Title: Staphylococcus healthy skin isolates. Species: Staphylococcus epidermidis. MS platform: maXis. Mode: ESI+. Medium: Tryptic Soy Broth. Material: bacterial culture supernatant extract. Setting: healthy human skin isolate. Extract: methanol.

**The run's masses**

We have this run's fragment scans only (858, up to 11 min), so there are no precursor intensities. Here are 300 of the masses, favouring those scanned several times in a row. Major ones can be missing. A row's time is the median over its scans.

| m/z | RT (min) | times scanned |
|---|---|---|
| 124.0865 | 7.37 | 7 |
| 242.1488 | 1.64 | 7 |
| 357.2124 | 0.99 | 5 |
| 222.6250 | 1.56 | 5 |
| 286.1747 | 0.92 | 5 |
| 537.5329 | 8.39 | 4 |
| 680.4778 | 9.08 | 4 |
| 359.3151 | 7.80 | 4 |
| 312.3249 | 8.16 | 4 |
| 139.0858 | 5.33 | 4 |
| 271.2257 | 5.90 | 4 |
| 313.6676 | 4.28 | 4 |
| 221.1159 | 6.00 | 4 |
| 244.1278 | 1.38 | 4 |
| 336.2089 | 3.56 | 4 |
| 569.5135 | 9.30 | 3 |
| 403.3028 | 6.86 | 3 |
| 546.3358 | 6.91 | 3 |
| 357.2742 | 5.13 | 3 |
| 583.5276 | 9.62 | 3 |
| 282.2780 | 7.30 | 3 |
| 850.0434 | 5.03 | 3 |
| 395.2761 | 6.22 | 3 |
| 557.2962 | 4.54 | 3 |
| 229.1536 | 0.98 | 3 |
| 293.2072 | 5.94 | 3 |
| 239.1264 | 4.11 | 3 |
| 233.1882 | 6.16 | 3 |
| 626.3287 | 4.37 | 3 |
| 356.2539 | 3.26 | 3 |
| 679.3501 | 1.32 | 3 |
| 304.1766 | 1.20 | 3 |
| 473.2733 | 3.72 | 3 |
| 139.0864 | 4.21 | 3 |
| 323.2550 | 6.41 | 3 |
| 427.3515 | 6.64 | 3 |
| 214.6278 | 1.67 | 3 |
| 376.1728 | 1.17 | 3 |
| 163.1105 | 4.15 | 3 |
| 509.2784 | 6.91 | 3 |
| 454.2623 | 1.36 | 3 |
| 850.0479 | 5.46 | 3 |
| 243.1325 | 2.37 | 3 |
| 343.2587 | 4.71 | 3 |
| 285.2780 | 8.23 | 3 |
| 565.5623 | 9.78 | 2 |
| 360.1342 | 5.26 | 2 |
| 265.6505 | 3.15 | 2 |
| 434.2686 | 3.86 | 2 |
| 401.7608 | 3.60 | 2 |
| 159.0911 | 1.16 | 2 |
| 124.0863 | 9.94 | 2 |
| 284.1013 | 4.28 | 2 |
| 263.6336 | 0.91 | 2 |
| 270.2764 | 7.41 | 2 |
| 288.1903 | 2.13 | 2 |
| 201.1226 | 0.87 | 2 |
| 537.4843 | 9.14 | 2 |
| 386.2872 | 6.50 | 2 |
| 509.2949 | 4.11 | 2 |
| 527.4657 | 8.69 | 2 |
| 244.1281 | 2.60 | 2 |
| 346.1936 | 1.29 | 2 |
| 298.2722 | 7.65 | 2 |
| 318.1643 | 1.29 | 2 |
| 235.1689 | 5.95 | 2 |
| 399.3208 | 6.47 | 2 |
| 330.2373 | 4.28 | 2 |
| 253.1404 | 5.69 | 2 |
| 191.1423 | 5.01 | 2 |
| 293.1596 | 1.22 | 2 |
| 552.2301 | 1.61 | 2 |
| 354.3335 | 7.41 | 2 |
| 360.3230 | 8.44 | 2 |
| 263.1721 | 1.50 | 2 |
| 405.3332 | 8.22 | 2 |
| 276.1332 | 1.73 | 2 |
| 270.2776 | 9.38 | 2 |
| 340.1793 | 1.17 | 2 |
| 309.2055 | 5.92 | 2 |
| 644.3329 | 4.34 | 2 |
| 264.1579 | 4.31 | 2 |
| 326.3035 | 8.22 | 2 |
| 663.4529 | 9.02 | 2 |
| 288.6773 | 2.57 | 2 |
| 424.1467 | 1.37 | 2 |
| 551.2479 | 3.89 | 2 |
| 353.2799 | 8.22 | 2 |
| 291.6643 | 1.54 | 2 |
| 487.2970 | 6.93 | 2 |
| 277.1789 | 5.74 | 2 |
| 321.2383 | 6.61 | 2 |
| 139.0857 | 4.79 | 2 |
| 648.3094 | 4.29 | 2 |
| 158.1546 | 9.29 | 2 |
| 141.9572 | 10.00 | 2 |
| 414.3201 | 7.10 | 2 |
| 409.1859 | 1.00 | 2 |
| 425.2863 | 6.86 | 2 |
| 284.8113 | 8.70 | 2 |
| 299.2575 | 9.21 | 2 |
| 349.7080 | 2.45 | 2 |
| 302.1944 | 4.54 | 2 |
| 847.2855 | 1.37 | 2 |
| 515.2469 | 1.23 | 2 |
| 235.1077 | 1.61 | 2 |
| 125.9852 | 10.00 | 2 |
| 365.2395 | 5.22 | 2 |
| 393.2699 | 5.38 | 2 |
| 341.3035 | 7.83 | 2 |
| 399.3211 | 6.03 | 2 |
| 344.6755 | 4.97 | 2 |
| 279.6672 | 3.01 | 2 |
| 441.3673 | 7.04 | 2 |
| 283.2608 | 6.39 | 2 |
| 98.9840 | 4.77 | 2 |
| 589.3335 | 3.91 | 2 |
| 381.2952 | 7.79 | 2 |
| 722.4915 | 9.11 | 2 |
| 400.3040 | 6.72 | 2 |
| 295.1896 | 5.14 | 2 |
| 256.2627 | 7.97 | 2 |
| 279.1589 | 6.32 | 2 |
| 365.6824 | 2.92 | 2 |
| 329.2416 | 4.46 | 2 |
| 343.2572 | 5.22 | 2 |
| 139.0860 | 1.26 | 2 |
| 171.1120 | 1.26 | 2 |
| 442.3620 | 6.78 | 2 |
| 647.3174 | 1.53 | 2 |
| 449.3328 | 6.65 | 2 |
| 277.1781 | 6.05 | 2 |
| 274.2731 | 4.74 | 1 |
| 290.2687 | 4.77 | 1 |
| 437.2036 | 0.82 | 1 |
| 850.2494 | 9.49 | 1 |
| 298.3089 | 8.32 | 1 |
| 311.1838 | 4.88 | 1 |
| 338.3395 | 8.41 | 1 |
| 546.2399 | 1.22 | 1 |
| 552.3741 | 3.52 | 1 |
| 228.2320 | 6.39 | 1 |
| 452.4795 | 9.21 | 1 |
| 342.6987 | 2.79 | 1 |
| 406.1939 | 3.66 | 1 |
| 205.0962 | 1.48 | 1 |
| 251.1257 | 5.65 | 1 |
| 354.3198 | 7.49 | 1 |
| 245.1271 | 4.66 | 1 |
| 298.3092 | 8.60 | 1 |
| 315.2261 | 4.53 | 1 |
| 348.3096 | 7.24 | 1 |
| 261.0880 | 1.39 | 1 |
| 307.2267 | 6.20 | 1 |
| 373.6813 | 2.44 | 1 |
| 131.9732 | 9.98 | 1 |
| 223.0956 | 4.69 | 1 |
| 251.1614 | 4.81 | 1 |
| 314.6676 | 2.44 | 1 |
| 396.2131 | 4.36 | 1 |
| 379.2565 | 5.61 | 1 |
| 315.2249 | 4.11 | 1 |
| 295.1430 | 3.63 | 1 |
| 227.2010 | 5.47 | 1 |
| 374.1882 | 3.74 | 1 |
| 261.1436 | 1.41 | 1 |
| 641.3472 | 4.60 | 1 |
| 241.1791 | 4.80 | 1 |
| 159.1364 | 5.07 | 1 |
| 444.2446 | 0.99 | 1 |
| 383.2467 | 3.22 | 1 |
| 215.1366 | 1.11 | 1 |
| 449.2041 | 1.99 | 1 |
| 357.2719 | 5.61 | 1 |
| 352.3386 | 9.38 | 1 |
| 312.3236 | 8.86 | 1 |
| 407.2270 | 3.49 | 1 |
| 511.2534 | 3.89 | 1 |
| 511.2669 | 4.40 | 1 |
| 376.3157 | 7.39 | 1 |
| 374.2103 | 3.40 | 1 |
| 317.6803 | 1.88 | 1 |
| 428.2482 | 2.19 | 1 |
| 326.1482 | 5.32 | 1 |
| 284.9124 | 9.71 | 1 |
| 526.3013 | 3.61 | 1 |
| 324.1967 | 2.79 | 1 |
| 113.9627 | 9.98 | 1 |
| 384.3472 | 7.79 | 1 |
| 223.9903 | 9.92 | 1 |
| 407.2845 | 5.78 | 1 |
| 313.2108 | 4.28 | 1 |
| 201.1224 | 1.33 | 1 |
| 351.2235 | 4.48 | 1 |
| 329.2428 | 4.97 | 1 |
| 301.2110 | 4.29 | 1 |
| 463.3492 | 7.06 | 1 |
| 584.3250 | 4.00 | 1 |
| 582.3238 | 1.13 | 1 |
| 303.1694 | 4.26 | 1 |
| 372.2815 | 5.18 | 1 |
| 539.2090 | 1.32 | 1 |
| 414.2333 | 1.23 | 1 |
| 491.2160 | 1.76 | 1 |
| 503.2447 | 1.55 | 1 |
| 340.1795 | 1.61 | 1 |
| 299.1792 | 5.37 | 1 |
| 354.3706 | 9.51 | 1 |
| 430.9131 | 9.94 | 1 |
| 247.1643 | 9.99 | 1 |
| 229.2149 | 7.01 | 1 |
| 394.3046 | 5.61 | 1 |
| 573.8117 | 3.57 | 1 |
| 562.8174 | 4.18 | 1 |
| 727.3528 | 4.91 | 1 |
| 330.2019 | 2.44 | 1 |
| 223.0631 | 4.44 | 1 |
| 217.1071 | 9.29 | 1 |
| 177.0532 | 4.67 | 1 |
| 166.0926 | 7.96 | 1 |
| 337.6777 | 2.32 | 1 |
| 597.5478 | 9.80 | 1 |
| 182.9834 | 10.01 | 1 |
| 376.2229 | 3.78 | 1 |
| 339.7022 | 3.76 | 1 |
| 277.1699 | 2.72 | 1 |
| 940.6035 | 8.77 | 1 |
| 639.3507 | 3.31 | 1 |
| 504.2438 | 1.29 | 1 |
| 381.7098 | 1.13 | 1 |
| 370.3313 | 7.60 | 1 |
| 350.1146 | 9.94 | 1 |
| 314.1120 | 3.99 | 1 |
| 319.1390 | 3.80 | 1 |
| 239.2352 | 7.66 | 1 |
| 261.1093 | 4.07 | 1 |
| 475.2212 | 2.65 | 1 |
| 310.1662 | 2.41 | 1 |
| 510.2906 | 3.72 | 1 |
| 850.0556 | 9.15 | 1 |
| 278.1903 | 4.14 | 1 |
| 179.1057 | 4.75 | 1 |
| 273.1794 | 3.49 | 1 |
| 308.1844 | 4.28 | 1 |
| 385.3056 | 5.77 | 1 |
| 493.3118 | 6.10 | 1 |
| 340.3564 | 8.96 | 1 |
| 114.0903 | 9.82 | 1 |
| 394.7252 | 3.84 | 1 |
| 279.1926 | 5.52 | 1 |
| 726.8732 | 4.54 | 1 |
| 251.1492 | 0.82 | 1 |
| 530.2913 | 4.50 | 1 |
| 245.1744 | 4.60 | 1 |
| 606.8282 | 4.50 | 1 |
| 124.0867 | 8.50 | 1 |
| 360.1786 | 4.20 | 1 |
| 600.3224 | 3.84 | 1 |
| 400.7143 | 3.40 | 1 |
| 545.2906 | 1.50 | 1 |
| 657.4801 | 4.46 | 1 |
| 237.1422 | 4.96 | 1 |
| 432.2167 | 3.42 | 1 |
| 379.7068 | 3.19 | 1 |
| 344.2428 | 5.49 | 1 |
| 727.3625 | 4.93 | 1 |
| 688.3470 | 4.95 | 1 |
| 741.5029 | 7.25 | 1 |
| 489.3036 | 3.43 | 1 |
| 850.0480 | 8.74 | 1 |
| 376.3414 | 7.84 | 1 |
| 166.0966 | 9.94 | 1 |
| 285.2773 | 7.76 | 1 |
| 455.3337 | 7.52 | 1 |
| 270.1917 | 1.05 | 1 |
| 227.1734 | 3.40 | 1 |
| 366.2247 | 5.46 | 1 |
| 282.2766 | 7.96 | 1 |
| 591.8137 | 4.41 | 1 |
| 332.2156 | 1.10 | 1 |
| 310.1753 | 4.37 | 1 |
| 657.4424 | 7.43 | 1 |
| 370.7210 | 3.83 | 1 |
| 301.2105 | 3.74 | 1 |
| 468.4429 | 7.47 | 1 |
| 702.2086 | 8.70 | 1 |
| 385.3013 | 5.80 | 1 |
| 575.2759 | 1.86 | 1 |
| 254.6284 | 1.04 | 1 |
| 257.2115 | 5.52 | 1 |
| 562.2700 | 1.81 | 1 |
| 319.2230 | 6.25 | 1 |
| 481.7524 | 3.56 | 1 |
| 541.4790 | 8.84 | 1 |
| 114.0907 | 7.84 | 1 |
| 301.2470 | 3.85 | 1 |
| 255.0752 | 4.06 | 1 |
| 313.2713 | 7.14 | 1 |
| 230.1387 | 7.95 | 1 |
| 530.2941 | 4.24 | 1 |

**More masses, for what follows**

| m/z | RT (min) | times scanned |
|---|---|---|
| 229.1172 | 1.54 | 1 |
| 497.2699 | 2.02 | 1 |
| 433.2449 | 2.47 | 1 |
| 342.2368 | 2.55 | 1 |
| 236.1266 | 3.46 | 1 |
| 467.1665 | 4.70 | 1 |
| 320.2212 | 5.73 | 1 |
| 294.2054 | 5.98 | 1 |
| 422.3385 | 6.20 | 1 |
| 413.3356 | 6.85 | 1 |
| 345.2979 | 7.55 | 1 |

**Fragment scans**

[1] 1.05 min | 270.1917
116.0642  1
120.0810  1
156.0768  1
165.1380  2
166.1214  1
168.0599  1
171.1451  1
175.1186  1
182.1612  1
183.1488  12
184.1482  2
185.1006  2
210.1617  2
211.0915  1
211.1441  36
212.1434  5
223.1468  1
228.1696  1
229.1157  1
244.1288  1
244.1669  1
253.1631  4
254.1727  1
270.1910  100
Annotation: [M+H]+ of C12H23N5O2; a weak lead is cyclo(L-Leu-Arg), CC(C)CC1NC(=O)C(CCCNC(=N)N)NC1=O or something close to it. Likely class: Carboxylic acids and derivatives.
Structure candidates for C12H23N5O2 [M+H]+, most likely first: cyclo(L-Leu-Arg), CC(C)CC1NC(=O)C(CCCNC(=N)N)NC1=O: 36%; CCC(C)C1NC(=O)C(CCCNC(=N)N)NC1=O (in silico): 8%; not listed: 56%
Assigned peaks: 165.1380 C10H17N2+ (C2H7N3O2 lost); 183.1488 C10H19N2O+ (C2H5N3O lost); 210.1617 C11H20N3O+ (CH4N2O lost); 211.1441 C11H19N2O2+ (CH5N3 lost); 253.1631 C12H21N4O2+ (NH3 lost); 270.1910 precursor

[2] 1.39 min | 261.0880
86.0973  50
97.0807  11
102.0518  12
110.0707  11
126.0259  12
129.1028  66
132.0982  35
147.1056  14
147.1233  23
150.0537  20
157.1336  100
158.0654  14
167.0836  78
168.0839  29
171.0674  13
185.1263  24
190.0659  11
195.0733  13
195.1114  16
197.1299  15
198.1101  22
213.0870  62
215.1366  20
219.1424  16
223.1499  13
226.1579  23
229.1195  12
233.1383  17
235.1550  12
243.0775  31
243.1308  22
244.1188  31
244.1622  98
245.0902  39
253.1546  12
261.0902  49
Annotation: [M+H]+ of C10H16N2O4S; a weak lead is PyroGlu-Met, CSCCC(NC(=O)C1CCC(=O)N1)C(=O)O or something close to it. A better scan would help confirm this.
Structure candidates for C10H16N2O4S [M+H]+, most likely first: PyroGlu-Met, CSCCC(NC(=O)C1CCC(=O)N1)C(=O)O: 27%; not listed: 73%
Assigned peaks: 86.0973 C5H12N+ (C5H5NO4S lost); 129.1028 C6H13N2O+ (C4H4O3S lost); 150.0537 C8H8NO2+; 157.1336 C8H17N2O+ (C2O3S lost); 168.0839 C9H14NS+ (CH3NO4 lost); 185.1263 C9H17N2O2+ (CO2S lost); 195.1114 C10H15N2O2+ (H2O2S lost); 197.1299 C10H17N2O2+ (O2S lost); 198.1101 C10H16NO3+ (HNOS lost); 213.0870 C9H13N2O4+ (CH4S lost); 229.1195 C10H17N2O4+ (S lost); 243.0775 C10H15N2O3S+ (H2O lost); 261.0902 precursor

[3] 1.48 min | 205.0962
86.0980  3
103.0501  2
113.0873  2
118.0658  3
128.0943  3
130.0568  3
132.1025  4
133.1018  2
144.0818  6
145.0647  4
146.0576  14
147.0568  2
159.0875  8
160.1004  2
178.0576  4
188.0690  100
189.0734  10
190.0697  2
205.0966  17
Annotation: Likely Tryptophan, NC(Cc1c[nH]c2ccccc12)C(=O)O (C11H12N2O2, [M+H]+). Likely class: Indoles and derivatives.
Structure candidates for C11H12N2O2 [M+H]+, most likely first: Tryptophan, NC(Cc1c[nH]c2ccccc12)C(=O)O: 80%; not listed: 20%
Assigned peaks: 144.0818 C10H10N+ (CH3NO2 lost); 188.0690 C11H10NO2+ (NH3 lost); 205.0966 precursor

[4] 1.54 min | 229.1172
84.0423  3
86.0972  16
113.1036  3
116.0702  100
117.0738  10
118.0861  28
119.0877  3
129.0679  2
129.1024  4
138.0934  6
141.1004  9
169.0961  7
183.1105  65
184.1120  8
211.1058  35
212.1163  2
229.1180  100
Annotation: [M+H]+ of C10H16N2O4; a weak lead is Pyroglutamylvaline, CC(C)C(NC(=O)C1CCC(=O)N1)C(=O)O or something close to it. Likely class: Carboxylic acids and derivatives.
Structure candidates for C10H16N2O4 [M+H]+, most likely first: Pyroglutamylvaline, CC(C)C(NC(=O)C1CCC(=O)N1)C(=O)O: 30%; 3-(3,6-dioxo-5-propan-2-ylpiperazin-2-yl)propanoic acid, CC(C)C1NC(=O)C(CCC(=O)O)NC1=O: 11%; not listed: 59%
Assigned peaks: 86.0972 C5H12N+ (C5H5NO4 lost); 116.0702 C5H10NO2+ (C5H7NO2 lost); 118.0861 C5H12NO2+ (C5H5NO2 lost); 129.1024 C6H13N2O+ (C4H4O3 lost); 141.1004 C7H13N2O+ (C3H4O3 lost); 169.0961 C8H13N2O2+ (C2H4O2 lost); 183.1105 C9H15N2O2+ (CH2O2 lost); 211.1058 C10H15N2O3+ (H2O lost); 229.1180 precursor

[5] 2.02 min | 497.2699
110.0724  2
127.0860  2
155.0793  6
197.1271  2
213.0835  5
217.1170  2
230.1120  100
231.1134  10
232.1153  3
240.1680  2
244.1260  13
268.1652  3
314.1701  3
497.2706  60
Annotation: [M+H]+ of C22H36N6O7; a weak lead is CCC(C)C(NC(=O)C1CCCN1C(=O)CN)C(=O)N1CCCC1C(=O)NC(CC(N)=O)C(=O)O or something close to it.
Assigned peaks: 213.0835 C4H13N4O6+; 230.1120 C9H16N3O4+; 497.2706 precursor

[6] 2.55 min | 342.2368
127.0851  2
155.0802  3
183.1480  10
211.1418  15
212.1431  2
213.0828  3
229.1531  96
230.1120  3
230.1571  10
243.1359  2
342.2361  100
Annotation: [M+H]+ of C17H31N3O4: diprotin A, CCC(C)C(N)C(=O)N1CCCC1C(=O)NC(C(=O)O)C(C)CC, or an isomer much like it. Likely class: Carboxylic acids and derivatives.
Structure candidates for C17H31N3O4 [M+H]+, most likely first: diprotin A, CCC(C)C(N)C(=O)N1CCCC1C(=O)NC(C(=O)O)C(C)CC: 19%; Leu-Pro-Ile, CCC(C)C(NC(=O)C1CCCN1C(=O)C(N)CC(C)C)C(=O)O: 7%; Ile-Pro-Leu, CCC(C)C(N)C(=O)N1CCCC1C(=O)NC(CC(C)C)C(=O)O: 6%; Leu-Pro-Leu, CC(C)CC(N)C(=O)N1CCCC1C(=O)NC(CC(C)C)C(=O)O: 5%; not listed: 63%
Assigned peaks: 183.1480 C10H19N2O+ (C7H13NO3 lost); 211.1418 C11H19N2O2+ (C6H13NO2 lost); 229.1531 C11H21N2O3+ (C6H11NO lost); 342.2361 precursor

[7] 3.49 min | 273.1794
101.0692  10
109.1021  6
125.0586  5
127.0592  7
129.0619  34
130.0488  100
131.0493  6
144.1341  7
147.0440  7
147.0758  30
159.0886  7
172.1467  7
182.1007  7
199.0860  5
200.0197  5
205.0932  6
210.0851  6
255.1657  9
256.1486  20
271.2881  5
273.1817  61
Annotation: [M+H]+ of C13H24N2O4; best candidate, uncertain: N-octanoylglutamine, CCCCCCCC(=O)NC(CCC(N)=O)C(=O)O. Likely class: Carboxylic acids and derivatives.
Structure candidates for C13H24N2O4 [M+H]+, most likely first: N-octanoylglutamine, CCCCCCCC(=O)NC(CCC(N)=O)C(=O)O: 60%; not listed: 40%
Assigned peaks: 101.0692 C4H9N2O+ (C9H16O3 lost); 109.1021 C8H13+ (C5H12N2O4 lost); 125.0586 C7H9O2+ (C6H16N2O2 lost); 130.0488 C5H8NO3+ (C8H17NO lost); 147.0440 C9H7O2+; 147.0758 C5H11N2O3+ (C8H14O lost); 273.1817 precursor

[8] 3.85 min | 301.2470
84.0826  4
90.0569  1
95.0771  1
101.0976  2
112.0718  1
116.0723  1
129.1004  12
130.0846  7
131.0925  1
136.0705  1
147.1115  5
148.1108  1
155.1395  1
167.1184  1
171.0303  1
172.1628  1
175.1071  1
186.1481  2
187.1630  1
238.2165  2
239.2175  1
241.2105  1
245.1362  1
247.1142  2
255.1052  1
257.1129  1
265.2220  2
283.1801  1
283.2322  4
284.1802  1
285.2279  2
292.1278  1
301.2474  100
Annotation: [M+H]+ of C16H32N2O3; a weak lead is Lys-C10:0, CCCCCCCCCC(=O)NC(CCCCN)C(=O)O or something close to it. Likely class: Carboxylic acids and derivatives.
Structure candidates for C16H32N2O3 [M+H]+, most likely first: Lys-C10:0, CCCCCCCCCC(=O)NC(CCCCN)C(=O)O: 15%; not listed: 85%
Assigned peaks: 101.0976 C6H13O+; 116.0723 C5H10NO2+ (C11H23NO lost); 129.1004 C6H13N2O+ (C10H20O2 lost); 130.0846 C6H12NO2+ (C10H21NO lost); 147.1115 C6H15N2O2+ (C10H18O lost); 148.1108 C10H14N+; 175.1071 C7H15N2O3+ (C9H18 lost); 186.1481 C10H20NO2+ (C6H13NO lost); 238.2165 C15H28NO+ (CH5NO2 lost); 301.2474 precursor

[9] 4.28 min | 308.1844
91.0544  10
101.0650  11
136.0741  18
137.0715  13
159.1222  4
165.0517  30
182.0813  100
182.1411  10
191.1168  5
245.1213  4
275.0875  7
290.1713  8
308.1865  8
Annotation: Likely Tyr-C8:0, CCCCCCCC(=O)NC(Cc1ccc(O)cc1)C(=O)O (C17H25NO4, [M+H]+). Likely class: Carboxylic acids and derivatives.
Structure candidates for C17H25NO4 [M+H]+, most likely first: Tyr-C8:0, CCCCCCCC(=O)NC(Cc1ccc(O)cc1)C(=O)O: 70%; not listed: 30%
Assigned peaks: 91.0544 C7H7+ benzyl/tropylium; 136.0741 C8H10NO+ tyrosine immonium; 182.0813 C9H12NO3+ (C8H14O lost); 290.1713 C17H24NO3+ (H2O lost); 308.1865 precursor

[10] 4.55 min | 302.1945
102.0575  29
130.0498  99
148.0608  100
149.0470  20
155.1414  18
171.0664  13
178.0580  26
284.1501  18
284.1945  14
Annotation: Likely Glu-C10:0, CCCCCCCCCC(=O)NC(CCC(=O)O)C(=O)O (C15H27NO5, [M+H]+).
Structure candidates for C15H27NO5 [M+H]+, most likely first: Glu-C10:0, CCCCCCCCCC(=O)NC(CCC(=O)O)C(=O)O: 73%; not listed: 27%
Assigned peaks: 130.0498 C5H8NO3+ (C10H20O2 lost); 148.0608 C5H10NO4+ (C10H18O lost); 155.1414 C10H19O+ (C5H9NO4 lost); 171.0664 C8H11O4+ (C7H17NO lost)

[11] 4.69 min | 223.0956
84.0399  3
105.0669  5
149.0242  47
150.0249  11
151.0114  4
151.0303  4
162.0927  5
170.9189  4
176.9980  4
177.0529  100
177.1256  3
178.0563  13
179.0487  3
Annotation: Likely Diethyl phthalate, CCOC(=O)c1ccccc1C(=O)OCC (C12H14O4, [M+H]+). A better scan would help confirm this.
Structure candidates for C12H14O4 [M+H]+, most likely first: Diethyl phthalate, CCOC(=O)c1ccccc1C(=O)OCC: 75%; 3,3-diethoxy-2-benzofuran-1-one, CCOC1(OCC)OC(=O)c2ccccc21: 6%; not listed: 19%
Assigned peaks: 149.0242 C8H5O3+ (C4H10O lost); 177.0529 C10H9O3+ (C2H6O lost)

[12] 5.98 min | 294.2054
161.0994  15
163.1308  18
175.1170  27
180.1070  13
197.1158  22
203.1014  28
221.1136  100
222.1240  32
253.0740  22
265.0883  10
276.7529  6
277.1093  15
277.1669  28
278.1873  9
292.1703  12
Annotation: [M+Na]+ of C15H29NO3; a weak lead is 2-(dodecanoylamino)propanoic acid, CCCCCCCCCCCC(=O)NC(C)C(=O)O or something close to it.

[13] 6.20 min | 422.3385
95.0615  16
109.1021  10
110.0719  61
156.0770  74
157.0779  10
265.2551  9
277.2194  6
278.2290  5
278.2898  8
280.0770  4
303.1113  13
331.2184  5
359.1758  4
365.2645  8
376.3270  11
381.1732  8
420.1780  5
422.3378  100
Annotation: [M+H]+ of C24H43N3O3; a weak lead is His-C18:0, CCCCCCCCCCCCCCCCCC(=O)NC(Cc1ncc[nH]1)C(=O)O or something close to it. Likely class: Carboxylic acids and derivatives.
Structure candidates for C24H43N3O3 [M+H]+, most likely first: His-C18:0, CCCCCCCCCCCCCCCCCC(=O)NC(Cc1ncc[nH]1)C(=O)O: 11%; 3-(1H-imidazol-5-yl)-2-(octadecanoylamino)propanoic acid, CCCCCCCCCCCCCCCCCC(=O)NC(Cc1cnc[nH]1)C(=O)O: 7%; not listed: 82%
Assigned peaks: 95.0615 C5H7N2+; 109.1021 C8H13+; 110.0719 C5H8N3+; 156.0770 C6H10N3O2+; 265.2551 C18H33O+ (C6H11N3O2 lost); 422.3378 precursor

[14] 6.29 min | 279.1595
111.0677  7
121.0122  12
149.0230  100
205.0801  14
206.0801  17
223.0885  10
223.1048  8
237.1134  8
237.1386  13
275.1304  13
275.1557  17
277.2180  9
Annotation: [M+H]+ of C16H22O4; a weak lead is Dibutyl phthalate, CCCCOC(=O)c1ccccc1C(=O)OCCCC or something close to it. Likely class: Benzene and substituted derivatives. A better scan would help confirm this.
Structure candidates for C16H22O4 [M+H]+, most likely first: Dibutyl phthalate, CCCCOC(=O)c1ccccc1C(=O)OCCCC: 47%; not listed: 53%
Assigned peaks: 149.0230 C8H5O3+ (C8H18O lost); 237.1134 C13H17O4+ (C3H6 lost)

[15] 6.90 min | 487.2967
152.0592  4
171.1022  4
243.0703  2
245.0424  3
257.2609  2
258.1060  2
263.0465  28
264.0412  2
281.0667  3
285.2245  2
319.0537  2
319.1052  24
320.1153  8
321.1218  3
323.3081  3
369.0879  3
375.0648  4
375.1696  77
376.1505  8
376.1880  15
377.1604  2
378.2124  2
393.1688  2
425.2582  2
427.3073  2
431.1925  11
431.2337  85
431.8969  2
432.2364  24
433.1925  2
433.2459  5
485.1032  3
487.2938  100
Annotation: [M+H]+ of C29H43O4P; best candidate, uncertain: CC(C)(C)c1cc2c(c(C(C)(C)C)c1)OP(=O)(O)Oc1c(cc(C(C)(C)C)cc1C(C)(C)C)C2. Likely class: Organic phosphoric acids and derivatives.
Structure candidates for C29H43O4P [M+H]+, most likely first: CC(C)(C)c1cc2c(c(C(C)(C)C)c1)OP(=O)(O)Oc1c(cc(C(C)(C)C)cc1C(C)(C)C)C2: 53%; COP1(=O)Oc2c(cc(C(C)(C)C)cc2C(C)(C)C)-c2cc(C(C)(C)C)cc(C(C)(C)C)c2O1: 3%; CC(C)(C)c1cc(C(C)(C)C)c2cc1Cc1cc(c(C(C)(C)C)cc1C(C)(C)C)OP(=O)(O)O2: 3%; not listed: 41%
Assigned peaks: 319.1052 C17H20O4P+ (C12H24 lost); 375.1696 C21H28O4P+ (C8H16 lost); 431.2337 C25H36O4P+ (C4H8 lost); 433.2459 C25H38O4P+ (C4H6 lost); 487.2938 precursor

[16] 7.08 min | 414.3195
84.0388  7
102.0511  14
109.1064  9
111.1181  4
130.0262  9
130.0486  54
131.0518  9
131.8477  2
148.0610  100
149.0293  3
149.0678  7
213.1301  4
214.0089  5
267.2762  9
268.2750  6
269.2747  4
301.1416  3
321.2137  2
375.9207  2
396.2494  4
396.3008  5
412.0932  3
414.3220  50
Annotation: Likely Glu-C18:0, CCCCCCCCCCCCCCCCCC(=O)NC(CCC(=O)O)C(=O)O or a close isomer (C23H43NO5, [M+H]+). Likely class: Carboxylic acids and derivatives.
Assigned peaks: 111.1181 C8H15+; 130.0486 C5H8NO3+; 148.0610 C5H10NO4+; 414.3220 precursor

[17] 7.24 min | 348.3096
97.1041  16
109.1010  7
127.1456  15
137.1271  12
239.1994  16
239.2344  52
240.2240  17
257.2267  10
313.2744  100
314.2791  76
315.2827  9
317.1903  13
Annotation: A weak lead: MG 16:0, C19H38O4, [M+NH4]+.
Assigned peaks: 109.1010 C8H13+; 239.2344 C16H31O+; 313.2744 C19H37O3+ (H2O + NH3 lost)

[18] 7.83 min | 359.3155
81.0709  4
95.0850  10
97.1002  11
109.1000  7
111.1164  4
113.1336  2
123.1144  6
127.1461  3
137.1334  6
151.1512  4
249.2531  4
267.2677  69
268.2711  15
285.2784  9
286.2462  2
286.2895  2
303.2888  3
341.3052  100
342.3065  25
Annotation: Likely the lipid MG 18:0 (C21H42O4, [M+H]+).
Assigned peaks: 95.0850 C7H11+; 97.1002 C7H13+; 109.1000 C8H13+; 111.1164 C8H15+; 137.1334 C10H17+; 267.2677 C18H35O+ (C3H8O3 lost); 285.2784 C18H37O2+ (C3H6O2 lost); 341.3052 C21H41O3+ (H2O lost)

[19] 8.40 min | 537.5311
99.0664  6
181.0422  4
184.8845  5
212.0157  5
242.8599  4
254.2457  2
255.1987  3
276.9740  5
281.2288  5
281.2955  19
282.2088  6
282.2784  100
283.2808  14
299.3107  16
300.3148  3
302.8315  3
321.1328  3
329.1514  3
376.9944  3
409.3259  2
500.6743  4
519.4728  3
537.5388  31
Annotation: [M+H]+ of C34H68N2O2; a weak lead is N-[2-(hexadecanoylamino)ethyl]hexadecanamide, CCCCCCCCCCCCCCCC(=O)NCCNC(=O)CCCCCCCCCCCCCCC or something close to it. Likely class: Fatty Acyls. A better scan would help confirm this.
Assigned peaks: 281.2955 C18H37N2+; 282.2784 C18H36NO+; 537.5388 precursor

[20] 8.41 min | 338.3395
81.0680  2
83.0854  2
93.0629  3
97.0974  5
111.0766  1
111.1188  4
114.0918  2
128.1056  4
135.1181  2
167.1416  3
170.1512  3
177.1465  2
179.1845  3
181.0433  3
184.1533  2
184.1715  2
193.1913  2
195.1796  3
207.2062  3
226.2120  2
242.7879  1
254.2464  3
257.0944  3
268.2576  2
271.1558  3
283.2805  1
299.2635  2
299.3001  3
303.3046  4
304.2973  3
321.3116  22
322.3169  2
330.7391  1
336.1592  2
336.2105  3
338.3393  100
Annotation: A weak lead: FA 22:1 amide, C22H43NO, [M+H]+.

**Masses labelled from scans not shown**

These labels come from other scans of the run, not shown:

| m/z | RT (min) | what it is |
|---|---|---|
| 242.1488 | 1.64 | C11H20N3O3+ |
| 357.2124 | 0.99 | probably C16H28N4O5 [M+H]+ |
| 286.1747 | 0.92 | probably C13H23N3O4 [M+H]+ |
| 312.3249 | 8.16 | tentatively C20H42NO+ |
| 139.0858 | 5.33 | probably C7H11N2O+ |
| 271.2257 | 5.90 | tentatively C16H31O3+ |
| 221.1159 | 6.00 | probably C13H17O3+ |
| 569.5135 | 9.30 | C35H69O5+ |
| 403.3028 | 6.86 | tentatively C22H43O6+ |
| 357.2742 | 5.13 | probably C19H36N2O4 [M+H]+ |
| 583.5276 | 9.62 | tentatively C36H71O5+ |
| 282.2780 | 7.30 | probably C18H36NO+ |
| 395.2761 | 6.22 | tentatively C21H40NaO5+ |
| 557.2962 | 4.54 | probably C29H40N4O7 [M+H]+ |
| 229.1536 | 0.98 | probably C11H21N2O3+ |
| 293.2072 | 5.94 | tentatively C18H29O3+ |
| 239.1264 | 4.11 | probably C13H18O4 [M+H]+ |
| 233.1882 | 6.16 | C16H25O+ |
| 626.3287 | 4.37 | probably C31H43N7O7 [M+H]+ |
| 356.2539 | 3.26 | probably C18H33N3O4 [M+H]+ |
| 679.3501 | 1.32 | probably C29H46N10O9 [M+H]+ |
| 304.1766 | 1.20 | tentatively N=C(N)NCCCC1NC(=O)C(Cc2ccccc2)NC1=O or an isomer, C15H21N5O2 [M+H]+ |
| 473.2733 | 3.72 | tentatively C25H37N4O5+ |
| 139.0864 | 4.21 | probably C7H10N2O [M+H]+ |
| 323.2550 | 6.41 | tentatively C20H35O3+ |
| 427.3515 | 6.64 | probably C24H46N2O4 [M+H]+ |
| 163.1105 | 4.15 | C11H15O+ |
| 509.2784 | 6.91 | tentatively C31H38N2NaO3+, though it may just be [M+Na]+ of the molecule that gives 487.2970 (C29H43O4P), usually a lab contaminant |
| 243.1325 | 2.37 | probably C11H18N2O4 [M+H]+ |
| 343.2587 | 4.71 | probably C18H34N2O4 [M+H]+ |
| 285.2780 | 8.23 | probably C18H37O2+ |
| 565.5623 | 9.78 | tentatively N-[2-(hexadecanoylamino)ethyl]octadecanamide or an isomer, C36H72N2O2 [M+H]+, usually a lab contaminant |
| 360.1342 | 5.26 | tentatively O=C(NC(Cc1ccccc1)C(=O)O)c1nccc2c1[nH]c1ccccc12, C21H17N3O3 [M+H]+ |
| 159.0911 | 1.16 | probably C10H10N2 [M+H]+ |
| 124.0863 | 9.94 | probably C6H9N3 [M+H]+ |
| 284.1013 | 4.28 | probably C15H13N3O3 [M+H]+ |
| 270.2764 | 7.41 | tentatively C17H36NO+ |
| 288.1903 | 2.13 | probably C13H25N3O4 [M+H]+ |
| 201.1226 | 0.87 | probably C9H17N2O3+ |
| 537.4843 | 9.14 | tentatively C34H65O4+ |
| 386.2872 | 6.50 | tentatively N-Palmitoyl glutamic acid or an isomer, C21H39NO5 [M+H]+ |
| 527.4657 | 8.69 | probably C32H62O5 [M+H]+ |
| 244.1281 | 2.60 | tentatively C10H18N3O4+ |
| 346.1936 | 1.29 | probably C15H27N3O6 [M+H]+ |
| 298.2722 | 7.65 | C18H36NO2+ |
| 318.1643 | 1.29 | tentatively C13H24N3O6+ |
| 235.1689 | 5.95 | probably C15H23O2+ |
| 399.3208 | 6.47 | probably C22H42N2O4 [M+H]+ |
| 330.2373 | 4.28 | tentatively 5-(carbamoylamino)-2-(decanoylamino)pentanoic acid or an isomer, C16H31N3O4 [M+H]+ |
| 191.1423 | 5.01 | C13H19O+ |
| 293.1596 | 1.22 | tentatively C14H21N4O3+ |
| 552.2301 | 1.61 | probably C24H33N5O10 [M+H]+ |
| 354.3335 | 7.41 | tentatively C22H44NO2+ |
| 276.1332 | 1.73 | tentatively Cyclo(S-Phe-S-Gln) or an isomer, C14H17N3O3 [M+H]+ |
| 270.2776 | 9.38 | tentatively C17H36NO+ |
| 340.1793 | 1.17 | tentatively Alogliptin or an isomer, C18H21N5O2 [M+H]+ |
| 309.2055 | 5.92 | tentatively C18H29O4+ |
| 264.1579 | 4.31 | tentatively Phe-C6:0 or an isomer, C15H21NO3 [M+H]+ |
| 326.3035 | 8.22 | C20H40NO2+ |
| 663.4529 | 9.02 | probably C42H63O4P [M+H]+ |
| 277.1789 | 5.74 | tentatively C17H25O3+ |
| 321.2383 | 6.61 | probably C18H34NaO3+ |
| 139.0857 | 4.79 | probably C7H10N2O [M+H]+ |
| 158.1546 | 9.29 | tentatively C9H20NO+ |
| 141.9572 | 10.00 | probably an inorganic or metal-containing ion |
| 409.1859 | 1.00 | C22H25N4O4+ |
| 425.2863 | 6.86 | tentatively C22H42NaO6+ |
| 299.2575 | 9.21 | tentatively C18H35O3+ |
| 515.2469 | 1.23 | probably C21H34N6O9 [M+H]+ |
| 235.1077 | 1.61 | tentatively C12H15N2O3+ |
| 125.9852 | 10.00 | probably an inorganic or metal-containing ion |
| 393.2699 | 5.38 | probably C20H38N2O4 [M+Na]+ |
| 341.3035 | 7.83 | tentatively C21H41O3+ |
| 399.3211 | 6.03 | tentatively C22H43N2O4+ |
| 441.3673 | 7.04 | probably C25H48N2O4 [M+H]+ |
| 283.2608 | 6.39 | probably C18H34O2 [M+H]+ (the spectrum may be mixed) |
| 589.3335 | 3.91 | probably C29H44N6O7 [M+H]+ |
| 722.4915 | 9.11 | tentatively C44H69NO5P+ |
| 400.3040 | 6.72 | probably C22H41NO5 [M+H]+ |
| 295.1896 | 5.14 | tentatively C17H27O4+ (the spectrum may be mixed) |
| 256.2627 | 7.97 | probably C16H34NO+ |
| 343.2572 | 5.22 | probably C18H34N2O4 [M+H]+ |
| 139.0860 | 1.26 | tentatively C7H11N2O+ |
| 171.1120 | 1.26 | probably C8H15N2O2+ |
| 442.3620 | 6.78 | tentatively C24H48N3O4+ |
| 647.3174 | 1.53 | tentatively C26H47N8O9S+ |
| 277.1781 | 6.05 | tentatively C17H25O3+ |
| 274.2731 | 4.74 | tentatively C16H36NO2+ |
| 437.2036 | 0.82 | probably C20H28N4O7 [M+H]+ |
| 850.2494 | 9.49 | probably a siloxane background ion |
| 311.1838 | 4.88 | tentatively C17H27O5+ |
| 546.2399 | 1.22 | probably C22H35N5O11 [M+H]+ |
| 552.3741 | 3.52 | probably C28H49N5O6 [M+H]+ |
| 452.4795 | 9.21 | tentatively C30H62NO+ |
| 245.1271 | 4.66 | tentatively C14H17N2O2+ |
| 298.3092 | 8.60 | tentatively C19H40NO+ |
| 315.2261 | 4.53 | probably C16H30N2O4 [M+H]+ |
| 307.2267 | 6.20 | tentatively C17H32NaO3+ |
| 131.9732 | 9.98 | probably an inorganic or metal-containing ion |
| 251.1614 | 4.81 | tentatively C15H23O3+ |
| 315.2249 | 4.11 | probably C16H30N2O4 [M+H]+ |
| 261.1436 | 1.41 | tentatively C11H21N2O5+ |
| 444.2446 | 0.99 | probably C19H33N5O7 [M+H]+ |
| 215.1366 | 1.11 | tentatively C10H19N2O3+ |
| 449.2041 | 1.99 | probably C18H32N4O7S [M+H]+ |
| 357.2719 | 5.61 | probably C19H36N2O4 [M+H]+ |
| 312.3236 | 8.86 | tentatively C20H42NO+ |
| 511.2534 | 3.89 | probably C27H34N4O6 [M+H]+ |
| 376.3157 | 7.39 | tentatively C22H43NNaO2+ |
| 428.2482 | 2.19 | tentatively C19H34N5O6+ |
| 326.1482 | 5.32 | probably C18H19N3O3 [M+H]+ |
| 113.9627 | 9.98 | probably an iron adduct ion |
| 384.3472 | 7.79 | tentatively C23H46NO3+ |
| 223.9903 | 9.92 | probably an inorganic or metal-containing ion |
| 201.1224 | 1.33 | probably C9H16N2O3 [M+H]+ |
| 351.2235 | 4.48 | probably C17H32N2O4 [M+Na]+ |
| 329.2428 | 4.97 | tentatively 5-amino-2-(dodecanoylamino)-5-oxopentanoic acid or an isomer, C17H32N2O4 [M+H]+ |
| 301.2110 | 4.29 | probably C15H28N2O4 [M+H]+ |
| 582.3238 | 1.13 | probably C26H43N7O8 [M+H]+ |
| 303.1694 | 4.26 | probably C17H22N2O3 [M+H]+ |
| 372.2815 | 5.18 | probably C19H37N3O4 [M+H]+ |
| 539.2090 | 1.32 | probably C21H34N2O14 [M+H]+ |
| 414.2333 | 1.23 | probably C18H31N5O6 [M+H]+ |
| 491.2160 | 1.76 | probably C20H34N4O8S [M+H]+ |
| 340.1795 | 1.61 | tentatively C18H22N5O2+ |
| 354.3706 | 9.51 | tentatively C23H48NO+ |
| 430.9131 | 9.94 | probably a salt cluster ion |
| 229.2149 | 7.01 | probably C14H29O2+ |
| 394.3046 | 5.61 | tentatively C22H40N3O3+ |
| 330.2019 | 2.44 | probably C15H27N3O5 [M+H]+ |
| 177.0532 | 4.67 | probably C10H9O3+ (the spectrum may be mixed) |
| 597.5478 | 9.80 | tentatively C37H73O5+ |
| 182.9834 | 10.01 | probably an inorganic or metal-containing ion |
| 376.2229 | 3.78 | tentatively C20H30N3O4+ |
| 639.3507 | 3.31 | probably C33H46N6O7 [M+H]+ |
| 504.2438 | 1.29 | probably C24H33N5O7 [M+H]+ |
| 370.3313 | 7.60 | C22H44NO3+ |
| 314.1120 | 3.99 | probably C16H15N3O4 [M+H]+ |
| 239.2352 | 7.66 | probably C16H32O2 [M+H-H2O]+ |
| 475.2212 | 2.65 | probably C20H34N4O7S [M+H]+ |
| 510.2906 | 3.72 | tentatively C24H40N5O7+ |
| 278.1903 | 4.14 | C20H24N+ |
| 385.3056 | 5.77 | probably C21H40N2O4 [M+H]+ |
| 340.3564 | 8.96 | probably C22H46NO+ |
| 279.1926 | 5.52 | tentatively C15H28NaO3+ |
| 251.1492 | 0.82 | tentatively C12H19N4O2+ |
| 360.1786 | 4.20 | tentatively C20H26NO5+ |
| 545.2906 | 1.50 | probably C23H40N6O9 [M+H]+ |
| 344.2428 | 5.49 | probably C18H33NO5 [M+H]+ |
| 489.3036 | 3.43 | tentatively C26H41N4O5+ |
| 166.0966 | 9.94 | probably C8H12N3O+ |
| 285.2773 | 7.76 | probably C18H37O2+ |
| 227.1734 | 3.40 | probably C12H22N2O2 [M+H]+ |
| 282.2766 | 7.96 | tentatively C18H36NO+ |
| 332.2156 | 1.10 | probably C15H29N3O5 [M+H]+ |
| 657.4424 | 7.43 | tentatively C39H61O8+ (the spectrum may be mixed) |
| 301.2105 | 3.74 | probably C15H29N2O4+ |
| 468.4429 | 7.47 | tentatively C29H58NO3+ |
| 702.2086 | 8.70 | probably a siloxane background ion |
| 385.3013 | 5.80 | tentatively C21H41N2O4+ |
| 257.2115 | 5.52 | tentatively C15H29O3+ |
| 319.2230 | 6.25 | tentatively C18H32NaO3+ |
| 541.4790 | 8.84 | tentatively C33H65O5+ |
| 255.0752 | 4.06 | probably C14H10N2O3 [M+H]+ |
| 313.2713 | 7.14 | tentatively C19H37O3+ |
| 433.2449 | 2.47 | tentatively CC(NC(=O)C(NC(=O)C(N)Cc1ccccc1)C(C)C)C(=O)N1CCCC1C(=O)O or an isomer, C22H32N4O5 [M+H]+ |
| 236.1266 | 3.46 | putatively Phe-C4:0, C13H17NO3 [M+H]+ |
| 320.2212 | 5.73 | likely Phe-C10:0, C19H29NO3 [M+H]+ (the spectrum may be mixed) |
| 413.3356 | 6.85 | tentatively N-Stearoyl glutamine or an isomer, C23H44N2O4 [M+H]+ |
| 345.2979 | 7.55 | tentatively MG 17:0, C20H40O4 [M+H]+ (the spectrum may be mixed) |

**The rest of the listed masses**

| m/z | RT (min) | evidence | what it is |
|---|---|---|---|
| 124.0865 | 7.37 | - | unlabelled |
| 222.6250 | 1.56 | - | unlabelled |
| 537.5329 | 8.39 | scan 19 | tentatively N-[2-(hexadecanoylamino)ethyl]hexadecanamide or an isomer, C34H68N2O2 [M+H]+, usually a lab contaminant |
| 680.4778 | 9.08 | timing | probably [M+NH4]+ of the molecule that gives 663.4529 (C42H63O4P) |
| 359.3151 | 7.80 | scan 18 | likely MG 18:0, C21H42O4 [M+H]+ |
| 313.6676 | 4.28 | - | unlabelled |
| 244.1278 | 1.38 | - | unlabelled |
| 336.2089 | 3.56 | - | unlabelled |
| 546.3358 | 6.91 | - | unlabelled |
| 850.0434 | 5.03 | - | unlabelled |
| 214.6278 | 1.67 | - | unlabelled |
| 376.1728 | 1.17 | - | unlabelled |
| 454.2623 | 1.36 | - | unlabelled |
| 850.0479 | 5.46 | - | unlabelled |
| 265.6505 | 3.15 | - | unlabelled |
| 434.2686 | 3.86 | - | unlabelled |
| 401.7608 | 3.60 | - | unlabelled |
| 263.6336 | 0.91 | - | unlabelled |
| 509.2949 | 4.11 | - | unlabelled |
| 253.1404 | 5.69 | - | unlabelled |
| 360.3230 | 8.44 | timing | probably [M+Na]+ of the molecule that gives 338.3395 (tentatively FA 22:1 amide), usually a lab contaminant |
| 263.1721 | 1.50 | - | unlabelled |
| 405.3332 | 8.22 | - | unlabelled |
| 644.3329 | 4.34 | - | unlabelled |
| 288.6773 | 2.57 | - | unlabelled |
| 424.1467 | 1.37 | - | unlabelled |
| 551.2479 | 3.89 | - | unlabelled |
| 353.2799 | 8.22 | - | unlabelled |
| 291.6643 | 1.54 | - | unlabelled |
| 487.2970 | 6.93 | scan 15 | tentatively CC(C)(C)c1cc2c(c(C(C)(C)C)c1)OP(=O)(O)Oc1c(cc(C(C)(C)C)cc1C(C)(C)C)C2, C29H43O4P [M+H]+, usually a lab contaminant |
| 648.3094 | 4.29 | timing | probably [M+Na]+ of the molecule that gives 626.3287 (C31H43N7O7) |
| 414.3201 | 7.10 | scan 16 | likely Glu-C18:0 or an isomer, C23H43NO5 [M+H]+ |
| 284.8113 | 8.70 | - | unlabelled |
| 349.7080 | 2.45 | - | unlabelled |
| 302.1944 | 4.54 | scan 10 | likely Glu-C10:0, C15H27NO5 [M+H]+ |
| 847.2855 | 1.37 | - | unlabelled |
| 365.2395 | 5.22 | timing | probably [M+Na]+ of the molecule that gives 343.2572 (C18H34N2O4) |
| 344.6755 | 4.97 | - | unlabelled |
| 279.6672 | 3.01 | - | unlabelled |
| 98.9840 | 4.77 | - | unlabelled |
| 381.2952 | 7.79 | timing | probably [M+Na]+ of the molecule that gives 359.3151 (likely MG 18:0) |
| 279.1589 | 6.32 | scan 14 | tentatively Dibutyl phthalate or an isomer, C16H22O4 [M+H]+, usually a lab contaminant |
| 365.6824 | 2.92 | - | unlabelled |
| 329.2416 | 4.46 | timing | probably [M+H]+ of the molecule that gives 351.2235 (C17H32N2O4) |
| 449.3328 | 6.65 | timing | probably [M+Na]+ of the molecule that gives 427.3515 (C24H46N2O4) |
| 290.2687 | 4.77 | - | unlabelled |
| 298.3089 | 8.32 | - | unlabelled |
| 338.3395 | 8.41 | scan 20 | tentatively FA 22:1 amide, C22H43NO [M+H]+, usually a lab contaminant |
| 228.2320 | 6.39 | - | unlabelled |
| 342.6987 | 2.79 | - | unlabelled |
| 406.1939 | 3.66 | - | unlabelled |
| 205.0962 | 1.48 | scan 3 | likely Tryptophan, C11H12N2O2 [M+H]+ |
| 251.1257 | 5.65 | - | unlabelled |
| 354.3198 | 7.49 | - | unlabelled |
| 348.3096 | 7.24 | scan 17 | tentatively MG 16:0, C19H38O4 [M+NH4]+ |
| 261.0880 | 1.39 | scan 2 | tentatively PyroGlu-Met or an isomer, C10H16N2O4S [M+H]+ |
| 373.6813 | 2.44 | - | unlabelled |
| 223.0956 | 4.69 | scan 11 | likely Diethyl phthalate, C12H14O4 [M+H]+, usually a lab contaminant |
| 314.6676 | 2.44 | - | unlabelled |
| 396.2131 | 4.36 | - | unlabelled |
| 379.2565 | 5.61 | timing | probably [M+Na]+ of the molecule that gives 357.2719 (C19H36N2O4) |
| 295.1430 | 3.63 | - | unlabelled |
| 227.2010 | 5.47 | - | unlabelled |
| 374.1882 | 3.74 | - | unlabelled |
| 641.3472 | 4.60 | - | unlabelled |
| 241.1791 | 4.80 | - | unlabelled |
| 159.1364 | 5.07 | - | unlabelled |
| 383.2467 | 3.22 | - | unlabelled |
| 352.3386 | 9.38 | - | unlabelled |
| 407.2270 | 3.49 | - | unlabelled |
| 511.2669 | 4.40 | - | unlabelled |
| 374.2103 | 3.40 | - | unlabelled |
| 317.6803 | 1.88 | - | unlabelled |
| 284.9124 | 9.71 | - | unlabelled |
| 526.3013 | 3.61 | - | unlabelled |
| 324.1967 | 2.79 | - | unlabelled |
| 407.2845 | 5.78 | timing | probably [M+Na]+ of the molecule that gives 385.3056 (C21H40N2O4) |
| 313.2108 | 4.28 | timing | probably [M+H-NH3]+ of the molecule that gives 330.2373 (C16H31N3O4) |
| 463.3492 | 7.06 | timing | probably [M+Na]+ of the molecule that gives 441.3673 (C25H48N2O4) |
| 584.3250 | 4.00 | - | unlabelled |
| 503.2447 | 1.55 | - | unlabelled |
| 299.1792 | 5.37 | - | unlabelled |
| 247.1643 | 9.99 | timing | probably [2M+H]+ of the molecule that gives 124.0863 (C6H9N3) |
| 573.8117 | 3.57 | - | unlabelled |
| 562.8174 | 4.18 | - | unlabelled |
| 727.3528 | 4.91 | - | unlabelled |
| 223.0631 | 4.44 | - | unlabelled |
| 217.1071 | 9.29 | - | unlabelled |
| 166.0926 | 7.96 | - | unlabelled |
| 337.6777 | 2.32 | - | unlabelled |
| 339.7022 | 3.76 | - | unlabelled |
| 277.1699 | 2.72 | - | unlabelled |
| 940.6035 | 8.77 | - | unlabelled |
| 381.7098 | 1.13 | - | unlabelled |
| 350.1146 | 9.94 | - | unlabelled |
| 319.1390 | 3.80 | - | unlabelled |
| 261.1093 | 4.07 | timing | probably [M+Na]+ of the molecule that gives 239.1264 (C13H18O4) |
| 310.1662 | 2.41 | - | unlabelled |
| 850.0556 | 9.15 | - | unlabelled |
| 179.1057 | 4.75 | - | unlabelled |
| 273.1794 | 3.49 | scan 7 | tentatively N-octanoylglutamine, C13H24N2O4 [M+H]+ |
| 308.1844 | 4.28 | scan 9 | likely Tyr-C8:0, C17H25NO4 [M+H]+ |
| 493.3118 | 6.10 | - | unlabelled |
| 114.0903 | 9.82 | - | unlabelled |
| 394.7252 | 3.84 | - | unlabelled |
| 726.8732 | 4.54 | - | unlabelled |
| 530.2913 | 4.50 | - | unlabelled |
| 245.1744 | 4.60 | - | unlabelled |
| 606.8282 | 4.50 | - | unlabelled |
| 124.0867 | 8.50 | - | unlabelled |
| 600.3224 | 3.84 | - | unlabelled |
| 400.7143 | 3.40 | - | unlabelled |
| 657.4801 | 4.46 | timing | probably [2M+H]+ of the molecule that gives 351.2235 (C17H32N2O4) |
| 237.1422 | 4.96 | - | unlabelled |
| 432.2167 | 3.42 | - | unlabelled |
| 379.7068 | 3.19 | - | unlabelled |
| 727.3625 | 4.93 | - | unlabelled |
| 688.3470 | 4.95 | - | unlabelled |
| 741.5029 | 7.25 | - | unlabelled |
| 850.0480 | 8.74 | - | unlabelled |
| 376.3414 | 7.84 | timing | probably [M+NH4]+ of the molecule that gives 359.3151 (likely MG 18:0) |
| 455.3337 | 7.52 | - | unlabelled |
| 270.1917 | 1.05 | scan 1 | tentatively cyclo(L-Leu-Arg) or an isomer, C12H23N5O2 [M+H]+ |
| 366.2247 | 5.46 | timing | probably [M+Na]+ of the molecule that gives 344.2428 (C18H33NO5) |
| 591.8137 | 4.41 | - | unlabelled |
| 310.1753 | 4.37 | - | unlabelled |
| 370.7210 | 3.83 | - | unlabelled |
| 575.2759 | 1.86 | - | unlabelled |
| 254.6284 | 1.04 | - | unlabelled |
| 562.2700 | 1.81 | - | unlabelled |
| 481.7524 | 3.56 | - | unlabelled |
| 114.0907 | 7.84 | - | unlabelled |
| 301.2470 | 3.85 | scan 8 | tentatively Lys-C10:0 or an isomer, C16H32N2O3 [M+H]+ |
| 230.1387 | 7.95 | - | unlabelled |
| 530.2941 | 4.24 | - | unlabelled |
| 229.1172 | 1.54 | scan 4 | tentatively Pyroglutamylvaline or an isomer, C10H16N2O4 [M+H]+ |
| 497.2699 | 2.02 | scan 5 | tentatively CCC(C)C(NC(=O)C1CCCN1C(=O)CN)C(=O)N1CCCC1C(=O)NC(CC(N)=O)C(=O)O or an isomer, C22H36N6O7 [M+H]+ |
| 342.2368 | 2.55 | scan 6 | diprotin A or an isomer, C17H31N3O4 [M+H]+ |
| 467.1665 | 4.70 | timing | probably [2M+Na]+ of the molecule that gives 223.0956 (likely Diethyl phthalate), usually a lab contaminant |
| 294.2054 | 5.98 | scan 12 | tentatively 2-(dodecanoylamino)propanoic acid or an isomer, C15H29NO3 [M+Na]+ |
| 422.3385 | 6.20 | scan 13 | tentatively His-C18:0 or an isomer, C24H43N3O3 [M+H]+ |

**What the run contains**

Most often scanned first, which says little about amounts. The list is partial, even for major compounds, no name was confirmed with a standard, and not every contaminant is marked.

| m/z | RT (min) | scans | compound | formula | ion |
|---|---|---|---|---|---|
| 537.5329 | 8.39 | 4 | tentatively N-[2-(hexadecanoylamino)ethyl]hexadecanamide or an isomer, usually a lab contaminant | C34H68N2O2 | [M+H]+ |
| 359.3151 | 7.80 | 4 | likely MG 18:0 | C21H42O4 | [M+H]+ |
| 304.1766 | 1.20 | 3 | tentatively N=C(N)NCCCC1NC(=O)C(Cc2ccccc2)NC1=O or an isomer | C15H21N5O2 | [M+H]+ |
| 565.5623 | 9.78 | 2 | tentatively N-[2-(hexadecanoylamino)ethyl]octadecanamide or an isomer, usually a lab contaminant | C36H72N2O2 | [M+H]+ |
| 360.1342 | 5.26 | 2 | tentatively O=C(NC(Cc1ccccc1)C(=O)O)c1nccc2c1[nH]c1ccccc12 | C21H17N3O3 | [M+H]+ |
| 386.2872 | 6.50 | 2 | tentatively N-Palmitoyl glutamic acid or an isomer | C21H39NO5 | [M+H]+ |
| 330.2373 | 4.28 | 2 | tentatively 5-(carbamoylamino)-2-(decanoylamino)pentanoic acid or an isomer | C16H31N3O4 | [M+H]+ |
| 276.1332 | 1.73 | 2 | tentatively Cyclo(S-Phe-S-Gln) or an isomer | C14H17N3O3 | [M+H]+ |
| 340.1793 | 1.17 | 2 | tentatively Alogliptin or an isomer | C18H21N5O2 | [M+H]+ |
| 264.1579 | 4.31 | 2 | tentatively Phe-C6:0 or an isomer | C15H21NO3 | [M+H]+ |
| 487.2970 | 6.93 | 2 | tentatively CC(C)(C)c1cc2c(c(C(C)(C)C)c1)OP(=O)(O)Oc1c(cc(C(C)(C)C)cc1C(C)(C)C)C2, usually a lab contaminant | C29H43O4P | [M+H]+ |
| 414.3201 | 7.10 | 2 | likely Glu-C18:0 or an isomer | C23H43NO5 | [M+H]+ |
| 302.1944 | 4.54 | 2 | likely Glu-C10:0 | C15H27NO5 | [M+H]+ |
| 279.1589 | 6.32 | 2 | tentatively Dibutyl phthalate or an isomer, usually a lab contaminant | C16H22O4 | [M+H]+ |
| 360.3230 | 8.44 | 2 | tentatively FA 22:1 amide, usually a lab contaminant | C22H43NO | probably [M+Na]+ |
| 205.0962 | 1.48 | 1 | likely Tryptophan | C11H12N2O2 | [M+H]+ |
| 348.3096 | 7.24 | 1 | tentatively MG 16:0 | C19H38O4 | [M+NH4]+ |
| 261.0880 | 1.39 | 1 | tentatively PyroGlu-Met or an isomer | C10H16N2O4S | [M+H]+ |
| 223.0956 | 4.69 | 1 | likely Diethyl phthalate, usually a lab contaminant | C12H14O4 | [M+H]+ |
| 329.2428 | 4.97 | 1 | tentatively 5-amino-2-(dodecanoylamino)-5-oxopentanoic acid or an isomer | C17H32N2O4 | [M+H]+ |
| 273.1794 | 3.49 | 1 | tentatively N-octanoylglutamine | C13H24N2O4 | [M+H]+ |
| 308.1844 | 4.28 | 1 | likely Tyr-C8:0 | C17H25NO4 | [M+H]+ |
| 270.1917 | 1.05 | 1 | tentatively cyclo(L-Leu-Arg) or an isomer | C12H23N5O2 | [M+H]+ |
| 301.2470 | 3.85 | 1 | tentatively Lys-C10:0 or an isomer | C16H32N2O3 | [M+H]+ |
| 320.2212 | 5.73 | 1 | likely Phe-C10:0 (the spectrum may be mixed) | C19H29NO3 | [M+H]+ |
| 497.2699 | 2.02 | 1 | tentatively CCC(C)C(NC(=O)C1CCCN1C(=O)CN)C(=O)N1CCCC1C(=O)NC(CC(N)=O)C(=O)O or an isomer | C22H36N6O7 | [M+H]+ |
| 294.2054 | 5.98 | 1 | tentatively 2-(dodecanoylamino)propanoic acid or an isomer | C15H29NO3 | [M+Na]+ |
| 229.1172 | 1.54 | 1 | tentatively Pyroglutamylvaline or an isomer | C10H16N2O4 | [M+H]+ |
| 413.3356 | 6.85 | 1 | tentatively N-Stearoyl glutamine or an isomer | C23H44N2O4 | [M+H]+ |
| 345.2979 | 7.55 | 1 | tentatively MG 17:0 (the spectrum may be mixed) | C20H40O4 | [M+H]+ |
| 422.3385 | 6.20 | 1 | tentatively His-C18:0 or an isomer | C24H43N3O3 | [M+H]+ |
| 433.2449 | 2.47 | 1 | tentatively CC(NC(=O)C(NC(=O)C(N)Cc1ccccc1)C(C)C)C(=O)N1CCCC1C(=O)O or an isomer | C22H32N4O5 | [M+H]+ |
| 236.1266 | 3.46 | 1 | putatively Phe-C4:0 | C13H17NO3 | [M+H]+ |
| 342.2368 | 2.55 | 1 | diprotin A or an isomer | C17H31N3O4 | [M+H]+ |